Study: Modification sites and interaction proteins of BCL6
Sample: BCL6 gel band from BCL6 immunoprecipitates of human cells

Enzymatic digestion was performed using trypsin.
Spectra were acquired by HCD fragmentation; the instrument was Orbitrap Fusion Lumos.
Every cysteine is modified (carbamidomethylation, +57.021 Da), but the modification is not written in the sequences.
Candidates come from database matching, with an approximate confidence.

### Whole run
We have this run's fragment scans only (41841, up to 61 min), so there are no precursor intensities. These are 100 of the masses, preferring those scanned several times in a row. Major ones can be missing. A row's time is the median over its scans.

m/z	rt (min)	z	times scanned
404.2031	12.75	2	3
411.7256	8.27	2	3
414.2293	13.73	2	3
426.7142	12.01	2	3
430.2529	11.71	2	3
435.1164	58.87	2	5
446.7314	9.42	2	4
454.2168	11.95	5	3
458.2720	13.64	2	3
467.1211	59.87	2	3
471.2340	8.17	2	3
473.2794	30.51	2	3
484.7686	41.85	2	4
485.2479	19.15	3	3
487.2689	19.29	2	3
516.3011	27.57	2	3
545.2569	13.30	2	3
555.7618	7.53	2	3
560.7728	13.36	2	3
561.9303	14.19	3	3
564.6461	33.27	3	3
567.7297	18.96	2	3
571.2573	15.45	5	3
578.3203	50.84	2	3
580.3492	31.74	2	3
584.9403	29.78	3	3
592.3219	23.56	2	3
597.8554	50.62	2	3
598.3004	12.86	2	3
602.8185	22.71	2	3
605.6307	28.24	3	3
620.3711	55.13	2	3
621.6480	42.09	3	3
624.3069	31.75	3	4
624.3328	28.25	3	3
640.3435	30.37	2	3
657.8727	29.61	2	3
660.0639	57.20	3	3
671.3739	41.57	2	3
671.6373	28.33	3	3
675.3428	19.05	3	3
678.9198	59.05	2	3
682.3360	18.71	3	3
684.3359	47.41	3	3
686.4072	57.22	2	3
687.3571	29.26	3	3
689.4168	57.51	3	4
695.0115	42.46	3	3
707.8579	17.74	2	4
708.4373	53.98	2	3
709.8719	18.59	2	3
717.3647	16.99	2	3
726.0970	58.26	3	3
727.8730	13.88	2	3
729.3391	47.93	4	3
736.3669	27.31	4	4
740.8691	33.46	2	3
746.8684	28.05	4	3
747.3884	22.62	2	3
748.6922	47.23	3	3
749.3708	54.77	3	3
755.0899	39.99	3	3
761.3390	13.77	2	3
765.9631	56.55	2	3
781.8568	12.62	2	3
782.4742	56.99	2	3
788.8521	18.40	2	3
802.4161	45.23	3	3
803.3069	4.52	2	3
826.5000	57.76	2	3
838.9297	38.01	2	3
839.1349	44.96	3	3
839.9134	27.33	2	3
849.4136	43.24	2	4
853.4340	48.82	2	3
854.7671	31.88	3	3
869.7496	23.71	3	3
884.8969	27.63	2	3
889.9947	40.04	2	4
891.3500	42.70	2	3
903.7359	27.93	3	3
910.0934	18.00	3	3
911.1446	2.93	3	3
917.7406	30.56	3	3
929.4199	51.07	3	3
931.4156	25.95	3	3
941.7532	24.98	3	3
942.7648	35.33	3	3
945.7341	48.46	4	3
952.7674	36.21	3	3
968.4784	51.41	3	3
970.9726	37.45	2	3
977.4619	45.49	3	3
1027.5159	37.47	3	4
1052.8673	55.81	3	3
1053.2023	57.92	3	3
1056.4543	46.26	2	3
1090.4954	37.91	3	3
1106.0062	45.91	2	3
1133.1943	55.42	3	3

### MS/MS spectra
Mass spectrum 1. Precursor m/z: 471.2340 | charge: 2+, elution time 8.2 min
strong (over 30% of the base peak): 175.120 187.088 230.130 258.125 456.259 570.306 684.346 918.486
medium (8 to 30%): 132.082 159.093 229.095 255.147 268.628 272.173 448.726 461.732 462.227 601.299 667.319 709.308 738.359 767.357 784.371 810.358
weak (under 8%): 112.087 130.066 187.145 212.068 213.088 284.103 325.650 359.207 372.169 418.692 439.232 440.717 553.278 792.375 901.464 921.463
Candidate: AWNNPSPR - near certain, 99%
Protein: Ribosomal biogenesis protein LAS1L (LAS1L, Q9Y4W2)
Ion assignments: imm. R-NH3 112.087, imm. W 159.093, y1 175.120, int(NN) 229.095, a2 230.130, y2-NH3 255.147, b2 258.125, y2 272.173, y3 359.207, b3 372.169, y4-NH3 439.232, y4 456.259, prec-H2O^2 462.227, y5-NH3 553.278, y5 570.306, y6-NH3 667.319, y6 684.346, b7 767.357

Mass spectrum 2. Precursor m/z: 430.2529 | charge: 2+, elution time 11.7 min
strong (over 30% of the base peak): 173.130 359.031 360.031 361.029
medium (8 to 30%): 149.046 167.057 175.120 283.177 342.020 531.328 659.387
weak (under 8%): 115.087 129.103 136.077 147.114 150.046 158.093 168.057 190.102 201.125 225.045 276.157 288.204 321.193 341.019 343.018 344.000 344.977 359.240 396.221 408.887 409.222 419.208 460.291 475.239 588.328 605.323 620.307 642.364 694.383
Candidate: SLQATALR - near certain, 99%
Protein: Testis-expressed protein 10 (TEX10, Q9NXF1)
Ion assignments: y1-NH3 158.093, a2 173.130, y1 175.120, b2 201.125, y2 288.204, y6-H2O^2 321.193, y3 359.240, y4 460.291, y5 531.328, y6-NH3 642.364, y6 659.387

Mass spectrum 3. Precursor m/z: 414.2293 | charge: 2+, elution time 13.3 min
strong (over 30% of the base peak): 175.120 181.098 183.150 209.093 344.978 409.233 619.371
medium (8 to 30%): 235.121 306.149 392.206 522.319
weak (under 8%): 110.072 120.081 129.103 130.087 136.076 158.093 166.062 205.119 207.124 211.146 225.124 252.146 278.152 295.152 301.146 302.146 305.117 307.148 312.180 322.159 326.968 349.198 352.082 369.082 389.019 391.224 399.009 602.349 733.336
Candidate: [Gln->pyro-Glu]-QPPLPHR - near certain, 99%
Protein: KH domain-containing, RNA-binding, signal transduction-associated protein 1 (KHDRBS1, Q07666)
Ion assignments: imm. H 110.072, y1-NH3 158.093, y1 175.120, a2 181.098, int(PL-CO) 183.150, int(PH-CO) 207.124, b2 209.093, int(PL) 211.146, int(PH) 235.121, a3 278.152, y2-NH3 295.152, b3 306.149, y2 312.180, y3-H2O 391.224, y3-NH3 392.206, y3 409.233, y4 522.319, y5-NH3 602.349, y5 619.371

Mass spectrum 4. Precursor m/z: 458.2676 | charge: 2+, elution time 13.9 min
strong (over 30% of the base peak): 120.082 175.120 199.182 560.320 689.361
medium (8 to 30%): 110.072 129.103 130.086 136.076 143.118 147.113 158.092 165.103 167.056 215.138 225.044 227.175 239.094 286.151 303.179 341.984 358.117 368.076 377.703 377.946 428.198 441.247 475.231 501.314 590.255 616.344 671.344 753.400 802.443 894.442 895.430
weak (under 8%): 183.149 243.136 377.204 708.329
Candidate: LLEGSLQR - near certain, 99%
Protein: DnaJ homolog subfamily C member 16 (DNAJC16, Q9Y2G8)
Ion assignments: y1-NH3 158.092, y1 175.120, a2 199.182, int(LE-CO) 215.138, b2 227.175, int(LE) 243.136, y2-NH3 286.151, y2 303.179, y5 560.320, y6-H2O 671.344, y6 689.361, y7 802.443

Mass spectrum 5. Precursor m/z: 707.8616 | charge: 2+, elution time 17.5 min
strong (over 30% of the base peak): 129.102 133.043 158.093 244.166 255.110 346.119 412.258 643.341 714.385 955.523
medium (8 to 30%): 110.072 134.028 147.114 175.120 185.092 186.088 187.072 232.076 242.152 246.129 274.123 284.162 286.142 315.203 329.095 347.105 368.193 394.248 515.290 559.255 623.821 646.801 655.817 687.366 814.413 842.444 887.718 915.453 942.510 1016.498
Candidate: ADVLTTGAGNPVGDK - very likely, 90%
Protein: Catalase (CAT, P04040)
Ion assignments: y1-H2O 129.102, y1 147.114, b2 187.072, b3 286.142, y5 515.290, y9 814.413, y10 915.453, y11 1016.498
Likely co-fragmented peptide: NACILQASGSPPAK (2+), giving b2 186.088, y3 315.203, b3 346.119, y4 412.258, y7 643.341, y8 714.385, y9 842.444, y10 955.523

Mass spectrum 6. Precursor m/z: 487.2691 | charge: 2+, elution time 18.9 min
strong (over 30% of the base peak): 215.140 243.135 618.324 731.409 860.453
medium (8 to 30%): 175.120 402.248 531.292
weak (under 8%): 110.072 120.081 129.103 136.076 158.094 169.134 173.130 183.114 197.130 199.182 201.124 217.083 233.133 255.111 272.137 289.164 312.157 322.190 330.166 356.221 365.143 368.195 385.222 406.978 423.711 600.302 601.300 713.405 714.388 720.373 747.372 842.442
Candidate: IEISELNR - near certain, 99%
Protein: Keratin, type II cytoskeletal 1 (KRT1, P04264) (or a close relative), a common contaminant
Ion assignments: y1-NH3 158.094, int(IS-CO) 173.130, y1 175.120, int(IS-H2O) 183.114, int(IS) 201.124, a2 215.140, int(SE) 217.083, b2 243.135, y2-NH3 272.137, y2 289.164, int(EIS-H2O) 312.157, int(EIS) 330.166, b3 356.221, y3-NH3 385.222, y3 402.248, y4 531.292, y5-NH3 601.300, y5 618.324, y6-H2O 713.405, y6-NH3 714.388, y6 731.409, y7-H2O 842.442, y7 860.453

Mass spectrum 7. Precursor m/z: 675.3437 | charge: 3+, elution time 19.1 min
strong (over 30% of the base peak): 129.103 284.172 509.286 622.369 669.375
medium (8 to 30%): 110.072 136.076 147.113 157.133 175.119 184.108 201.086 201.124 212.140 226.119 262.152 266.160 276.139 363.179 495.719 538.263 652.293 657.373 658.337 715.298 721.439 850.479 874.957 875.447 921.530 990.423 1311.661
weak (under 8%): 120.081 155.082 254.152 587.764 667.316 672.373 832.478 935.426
Candidate: M[Oxidation]KPGATGESDLAEVLPQHK - near certain, 99%
Protein: Acyl-CoA dehydrogenase family member 11 (ACAD11, Q709F0)
Ion assignments: imm. H 110.072, y1-H2O 129.103, y1 147.113, int(PG) 155.082, int(AE) 201.086, b2-CH4SO 212.140, int(PQ) 226.119, y2-H2O 266.160, b2 276.139, y2 284.172, int(PQH) 363.179, b10^2 495.719, y4 509.286, y5 622.369, b13^2 652.293, y6 721.439, y7-H2O 832.478, y7 850.479, y17^2 874.957, y8 921.530, b10 990.423

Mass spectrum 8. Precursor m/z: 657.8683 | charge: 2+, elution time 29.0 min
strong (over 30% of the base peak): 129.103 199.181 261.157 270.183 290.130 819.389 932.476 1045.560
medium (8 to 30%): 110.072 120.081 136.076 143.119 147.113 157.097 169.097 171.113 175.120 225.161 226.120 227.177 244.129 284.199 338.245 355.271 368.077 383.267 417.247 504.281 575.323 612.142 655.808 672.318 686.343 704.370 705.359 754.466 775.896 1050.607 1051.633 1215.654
Candidate: VGILLDEASGVNK - near certain, 99%
Protein: Exosome complex component 10 (EXOSC10, Q01780)
Ion assignments: a2 129.103, int(GI-CO) 143.119, y1 147.113, b2 157.097, int(GI) 171.113, int(IL-CO) 199.181, int(IL) 227.177, y2-NH3 244.129, y2 261.157, b3 270.183, int(GIL) 284.199, a4 355.271, b4 383.267, y4 417.247, y5 504.281, y6 575.323, y7-H2O 686.343, y7 704.370, y8 819.389, y9 932.476, y10 1045.560, y12 1215.654

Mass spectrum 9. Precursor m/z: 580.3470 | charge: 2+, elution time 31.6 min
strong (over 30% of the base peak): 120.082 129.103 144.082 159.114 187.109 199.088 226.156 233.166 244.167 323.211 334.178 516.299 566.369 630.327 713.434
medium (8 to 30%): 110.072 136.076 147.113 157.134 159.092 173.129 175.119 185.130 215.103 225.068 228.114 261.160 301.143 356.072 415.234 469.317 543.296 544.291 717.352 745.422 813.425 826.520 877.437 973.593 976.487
Candidate: SVFIFPPKPK - very likely, 95%
Ion assignments: imm. F 120.082, y1-H2O 129.103, y1 147.113, a2 159.114, b2 187.109, y2-H2O 226.156, int(FI-CO) 233.166, y2 244.167, int(FI) 261.160, int(PPK) 323.211, b3 334.178, y4 469.317, y5 566.369, y6 713.434, y7 826.520, y8 973.593

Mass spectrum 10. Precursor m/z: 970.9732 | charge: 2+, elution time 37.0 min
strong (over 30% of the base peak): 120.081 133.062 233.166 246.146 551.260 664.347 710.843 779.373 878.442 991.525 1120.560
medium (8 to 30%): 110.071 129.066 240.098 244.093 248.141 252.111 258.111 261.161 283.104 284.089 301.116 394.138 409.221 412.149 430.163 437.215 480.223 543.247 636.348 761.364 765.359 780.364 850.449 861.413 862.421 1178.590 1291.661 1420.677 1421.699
Candidate: LGEHNIDVLEGNEQFIN - near certain, 99%
Protein: Trypsin (P00761, Sus scrofa), a common contaminant
Ion assignments: imm. H 110.071, imm. F 120.081, y1 133.062, int(FI-CO) 233.166, int(EQ-H2O) 240.098, int(NE) 244.093, y2 246.146, int(HN) 252.111, int(EQ) 258.111, int(FI) 261.161, int(EGN-H2O) 283.104, int(EGN) 301.116, a4 409.221, b4 437.215, int(HNID) 480.223, b5 551.260, a6 636.348, b6 664.347, b13^2 710.843, b7-H2O 761.364, b7 779.373, a8 850.449, b8-NH3 861.413, b8 878.442, b9 991.525, b10 1120.560, b13 1420.677

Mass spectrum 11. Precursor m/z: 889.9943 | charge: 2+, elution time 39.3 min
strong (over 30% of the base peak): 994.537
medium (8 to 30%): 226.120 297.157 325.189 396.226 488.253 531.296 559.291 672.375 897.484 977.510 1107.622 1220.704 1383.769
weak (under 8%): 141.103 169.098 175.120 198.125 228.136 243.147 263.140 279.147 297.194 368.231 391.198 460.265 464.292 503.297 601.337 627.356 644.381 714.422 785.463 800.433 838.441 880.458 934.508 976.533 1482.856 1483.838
Candidate: APQVYILPPPAEQLSR - near certain, 99%
Ion assignments: a2 141.103, b2 169.098, y1 175.120, int(PQ-CO) 198.125, int(PQ) 226.120, int(QV) 228.136, int(VY) 263.140, b3-H2O 279.147, b3 297.157, int(PQV) 325.189, a4 368.231, int(QVY) 391.198, b4 396.226, int(PQVY) 488.253, y4 503.297, a5 531.296, b5 559.291, int(PQVYI) 601.337, a6 644.381, b6 672.375, int(PQVYIL) 714.422, b7 785.463, y7 800.433, y8-NH3 880.458, y8 897.484, y9-H2O 976.533, y9-NH3 977.510, y9 994.537, y10 1107.622, y11 1220.704, y12 1383.769

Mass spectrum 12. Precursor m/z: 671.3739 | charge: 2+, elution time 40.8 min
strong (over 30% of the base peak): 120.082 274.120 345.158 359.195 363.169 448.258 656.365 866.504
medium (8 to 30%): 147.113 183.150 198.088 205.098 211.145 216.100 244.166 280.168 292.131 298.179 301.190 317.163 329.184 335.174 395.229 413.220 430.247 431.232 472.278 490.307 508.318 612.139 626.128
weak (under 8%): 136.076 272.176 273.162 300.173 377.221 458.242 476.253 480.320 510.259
Candidate: FGSAIPIPSLPDK - near certain, 99%
Protein: Sorting nexin-9 (SNX9, Q9Y5X1)
Ion assignments: imm. F 120.082, y1 147.113, int(IP-CO) 183.150, int(GSA-H2O) 198.088, b2 205.098, int(IP) 211.145, int(GSA) 216.100, b3-H2O 274.120, int(IPS-H2O) 280.168, b3 292.131, int(IPS) 298.179, int(GSAI) 329.184, a4 335.174, b4-H2O 345.158, y3 359.195, b4 363.169, int(PIPS) 395.229, a5 448.258, b5-H2O 458.242, y4 472.278, b5 476.253, int(PIPSL) 508.318, int(PSLPD) 510.259, y6 656.365, y8 866.504

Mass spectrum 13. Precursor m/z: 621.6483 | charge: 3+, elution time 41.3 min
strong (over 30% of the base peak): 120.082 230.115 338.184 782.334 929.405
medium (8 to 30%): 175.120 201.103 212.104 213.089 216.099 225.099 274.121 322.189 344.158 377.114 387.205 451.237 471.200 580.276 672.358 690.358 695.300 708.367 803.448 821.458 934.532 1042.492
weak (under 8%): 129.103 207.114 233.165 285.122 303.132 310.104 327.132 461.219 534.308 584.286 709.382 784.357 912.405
Candidate: SHLPVSSLLFSDEEFR - near certain, 99%
Protein: B-cell lymphoma 6 protein (BCL6, P41182)
Ion assignments: imm. F 120.082, y1 175.120, b2 225.099, y2 322.189, b3 338.184, y3 451.237, b5 534.308, y4 580.276, b7-H2O 690.358, y5 695.300, b7 708.367, y6 782.334, b8-H2O 803.448, b8 821.458, y7 929.405, b9 934.532, y8 1042.492

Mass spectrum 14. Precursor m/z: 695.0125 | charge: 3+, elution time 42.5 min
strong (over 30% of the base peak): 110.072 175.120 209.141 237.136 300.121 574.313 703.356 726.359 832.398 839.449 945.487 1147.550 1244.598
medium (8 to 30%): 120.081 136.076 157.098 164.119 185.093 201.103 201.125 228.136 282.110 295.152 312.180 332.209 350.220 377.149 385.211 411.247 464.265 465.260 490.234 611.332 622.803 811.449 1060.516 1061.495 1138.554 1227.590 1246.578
Candidate: HVINFDLPSDIEEYVHR - near certain, 99%
Protein: ATP-dependent RNA helicase DDX3X (DDX3X, O00571) (or a close relative)
Ion assignments: imm. H 110.072, imm. F 120.081, imm. Y 136.076, int(PS-CO) 157.098, y1 175.120, int(PS) 185.093, a2 209.141, int(IN) 228.136, b2 237.136, int(PSD-H2O) 282.110, y2-NH3 295.152, int(PSD) 300.121, y2 312.180, b3-H2O 332.209, b3 350.220, int(NFD) 377.149, y3 411.247, b4 464.265, int(INFD) 490.234, y4 574.313, b5 611.332, y10^2 622.803, y5 703.356, b6 726.359, a7 811.449, y6 832.398, b7 839.449, y7 945.487, y8 1060.516, b10 1138.554, y9 1147.550, y10 1244.598

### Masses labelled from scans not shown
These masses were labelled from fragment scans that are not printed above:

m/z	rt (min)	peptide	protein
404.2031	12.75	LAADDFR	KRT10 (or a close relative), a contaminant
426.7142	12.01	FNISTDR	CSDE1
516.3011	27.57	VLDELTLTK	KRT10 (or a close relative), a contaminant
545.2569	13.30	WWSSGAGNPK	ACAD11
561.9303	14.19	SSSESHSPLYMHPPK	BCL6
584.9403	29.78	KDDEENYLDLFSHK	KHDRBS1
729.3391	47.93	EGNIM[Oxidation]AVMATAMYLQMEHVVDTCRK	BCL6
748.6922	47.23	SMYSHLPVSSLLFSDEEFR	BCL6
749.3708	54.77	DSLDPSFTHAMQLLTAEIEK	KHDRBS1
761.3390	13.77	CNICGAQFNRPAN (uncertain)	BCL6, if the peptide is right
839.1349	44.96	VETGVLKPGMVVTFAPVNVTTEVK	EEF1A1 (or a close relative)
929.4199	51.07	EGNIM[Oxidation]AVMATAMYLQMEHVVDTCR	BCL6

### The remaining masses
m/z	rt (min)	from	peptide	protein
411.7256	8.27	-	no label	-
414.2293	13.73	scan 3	[Gln->pyro-Glu]-QPPLPHR	KHDRBS1
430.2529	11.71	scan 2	SLQATALR	TEX10
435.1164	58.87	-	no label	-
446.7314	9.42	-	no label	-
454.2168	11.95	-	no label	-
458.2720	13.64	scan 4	LLEGSLQR	DNAJC16
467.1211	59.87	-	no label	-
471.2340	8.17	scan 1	AWNNPSPR	LAS1L
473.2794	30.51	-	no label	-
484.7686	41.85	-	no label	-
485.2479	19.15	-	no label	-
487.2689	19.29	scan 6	IEISELNR	KRT1 (or a close relative), a contaminant
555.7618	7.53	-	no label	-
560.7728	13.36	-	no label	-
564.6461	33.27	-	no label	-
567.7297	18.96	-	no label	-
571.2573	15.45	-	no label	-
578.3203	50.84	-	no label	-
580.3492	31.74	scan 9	SVFIFPPKPK	-
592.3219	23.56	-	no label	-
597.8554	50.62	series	probably a PEG-type polymer or detergent, in a series 44.026 Da apart in neutral mass	-
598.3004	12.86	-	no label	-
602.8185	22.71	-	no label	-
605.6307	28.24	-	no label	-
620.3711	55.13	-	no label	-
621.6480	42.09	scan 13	SHLPVSSLLFSDEEFR	BCL6
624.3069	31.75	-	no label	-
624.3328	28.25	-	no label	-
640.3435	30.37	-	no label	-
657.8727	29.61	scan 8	VGILLDEASGVNK	EXOSC10
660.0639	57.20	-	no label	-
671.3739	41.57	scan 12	FGSAIPIPSLPDK	SNX9
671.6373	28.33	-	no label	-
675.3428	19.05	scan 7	M[Oxidation]KPGATGESDLAEVLPQHK	ACAD11
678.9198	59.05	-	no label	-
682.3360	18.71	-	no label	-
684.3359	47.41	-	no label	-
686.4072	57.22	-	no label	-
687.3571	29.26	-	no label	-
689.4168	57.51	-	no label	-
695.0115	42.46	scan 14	HVINFDLPSDIEEYVHR	DDX3X (or a close relative)
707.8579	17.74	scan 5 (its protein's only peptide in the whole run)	ADVLTTGAGNPVGDK	CAT (rests on one peptide)
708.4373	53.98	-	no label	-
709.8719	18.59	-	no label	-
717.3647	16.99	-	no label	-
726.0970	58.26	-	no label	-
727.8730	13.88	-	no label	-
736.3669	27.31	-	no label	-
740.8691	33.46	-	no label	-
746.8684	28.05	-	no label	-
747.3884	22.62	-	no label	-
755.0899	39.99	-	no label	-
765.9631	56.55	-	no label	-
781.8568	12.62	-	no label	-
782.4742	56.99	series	probably a PEG-type polymer or detergent, in a series 44.026 Da apart in neutral mass	-
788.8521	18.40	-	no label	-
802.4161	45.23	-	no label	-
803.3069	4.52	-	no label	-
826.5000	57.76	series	probably a PEG-type polymer or detergent, in a series 44.026 Da apart in neutral mass	-
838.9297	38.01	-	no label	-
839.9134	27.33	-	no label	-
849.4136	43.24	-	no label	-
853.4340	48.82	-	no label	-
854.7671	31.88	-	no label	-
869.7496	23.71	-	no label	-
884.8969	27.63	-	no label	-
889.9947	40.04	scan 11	APQVYILPPPAEQLSR	-
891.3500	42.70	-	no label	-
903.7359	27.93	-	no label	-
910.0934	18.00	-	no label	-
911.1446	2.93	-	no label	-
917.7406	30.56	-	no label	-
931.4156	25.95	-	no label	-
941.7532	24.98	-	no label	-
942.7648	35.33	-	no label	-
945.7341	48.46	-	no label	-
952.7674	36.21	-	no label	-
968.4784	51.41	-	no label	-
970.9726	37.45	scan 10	LGEHNIDVLEGNEQFIN	Trypsin (P00761) of Sus scrofa, a contaminant
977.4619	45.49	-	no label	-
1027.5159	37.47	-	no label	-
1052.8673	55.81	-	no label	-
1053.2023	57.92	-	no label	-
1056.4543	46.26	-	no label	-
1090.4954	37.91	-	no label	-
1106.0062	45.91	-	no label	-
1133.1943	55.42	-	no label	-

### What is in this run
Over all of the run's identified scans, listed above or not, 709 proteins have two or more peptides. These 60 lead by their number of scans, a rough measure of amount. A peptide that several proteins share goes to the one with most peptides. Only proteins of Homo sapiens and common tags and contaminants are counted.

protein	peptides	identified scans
B-cell lymphoma 6 protein (BCL6, P41182)	235	1154
Testis-expressed protein 10 (TEX10, Q9NXF1)	82	153
Acyl-CoA dehydrogenase family member 11 (ACAD11, Q709F0)	70	134
Ribosomal biogenesis protein LAS1L (LAS1L, Q9Y4W2)	55	103
Keratin, type II cytoskeletal 1 (KRT1, P04264), a common contaminant	54	91
ATP-dependent RNA helicase DDX3X (DDX3X, O00571)	44	73
Keratin, type I cytoskeletal 10 (KRT10, P13645), a common contaminant	42	68
Elongation factor 2 (EEF2, P13639)	48	67
Threonine--tRNA ligase, mitochondrial (TARS2, Q9BW92)	42	64
Keratin, type I cytoskeletal 9 (KRT9, P35527), a common contaminant	35	58
Albumin (ALB, P02769, Bos taurus), a common contaminant	43	57
C-1-tetrahydrofolate synthase, cytoplasmic (MTHFD1, P11586)	44	51
Endoplasmic reticulum chaperone BiP (HSPA5, P11021)	38	51
Keratin, type II cytoskeletal 2 epidermal (KRT2, P35908), a common contaminant	35	51
Tubulin beta chain (TUBB, P07437)	28	48
Probable ATP-dependent RNA helicase DDX17 (DDX17, Q92841)	32	43
Heterogeneous nuclear ribonucleoprotein M (HNRNPM, P52272)	30	43
ATP-dependent RNA helicase DHX15 (DHX15, O43143)	34	42
KH domain-containing, RNA-binding, signal transduction-associated protein 1 (KHDRBS1, Q07666)	24	40
Heat shock protein HSP 90-alpha (HSP90AA1, P07900)	34	39
Tubulin alpha-1B chain (TUBA1B, P68363) (or a close relative)	21	39
Transcription intermediary factor 1-beta (TRIM28, Q13263)	29	38
DnaJ homolog subfamily C member 10 (DNAJC10, Q8IXB1)	32	37
Heat shock 70 kDa protein 1A (HSPA1A, P0DMV8)	31	37
RNA-binding protein FXR1 (FXR1, P51114)	29	36
E3 ubiquitin-protein ligase TRIM41 (TRIM41, Q8WV44)	28	36
Cold shock domain-containing protein E1 (CSDE1, O75534)	30	34
Lamina-associated polypeptide 2, isoform alpha (TMPO, P42166)	29	33
Delta-1-pyrroline-5-carboxylate synthase (ALDH18A1, P54886)	26	31
Major centromere autoantigen B (CENPB, P07199)	22	31
Dual specificity tyrosine-phosphorylation-regulated kinase 1A (DYRK1A, Q13627)	30	30
5'-3' exoribonuclease 2 (XRN2, Q9H0D6)	27	30
ATP-dependent RNA helicase DDX1 (DDX1, Q92499)	27	30
MAP/microtubule affinity-regulating kinase 3 (MARK3, P27448)	25	30
Heat shock cognate 71 kDa protein (HSPA8, P11142)	22	29
Actin, cytoplasmic 2 (ACTG1, P63261)	19	29
Sorting nexin-9 (SNX9, Q9Y5X1)	21	28
Polyadenylate-binding protein 1 (PABPC1, P11940)	24	27
Outer dense fiber protein 2 (ODF2, Q5BJF6)	24	27
Elongation factor 1-alpha 1 (EEF1A1, P68104) (or a close relative)	19	27
Hyaluronan mediated motility receptor (HMMR, O75330)	25	26
Transitional endoplasmic reticulum ATPase (VCP, P55072)	25	26
Protein FAM91A1 (FAM91A1, Q658Y4)	24	26
Nucleolin (NCL, P19338)	24	26
Forkhead box protein K1 (FOXK1, P85037)	23	26
Proline-, glutamic acid- and leucine-rich protein 1 (PELP1, Q8IZL8)	23	25
GTP-binding protein 1 (GTPBP1, O00178)	20	25
Heat shock protein HSP 90-beta (HSP90AB1, P08238)	19	25
Vacuolar protein sorting-associated protein 35 (VPS35, Q96QK1)	24	24
Kinesin-like protein KIF7 (KIF7, Q2M1P5)	23	24
Coiled-coil domain-containing protein 8 (CCDC8, Q9H0W5)	20	24
Catenin delta-1 (CTNND1, O60716)	23	23
Desmoplakin (DSP, P15924)	22	23
Importin subunit beta-1 (KPNB1, Q14974)	21	23
DNA replication licensing factor MCM7 (MCM7, P33993)	21	23
DNA replication licensing factor MCM3 (MCM3, P25205)	21	22
X-ray repair cross-complementing protein 5 (XRCC5, P13010)	21	22
DISP complex protein LRCH3 (LRCH3, Q96II8)	21	22
WD repeat-containing protein 26 (WDR26, Q9H7D7)	20	22
Ran-binding protein 9 (RANBP9, Q96S59)	20	22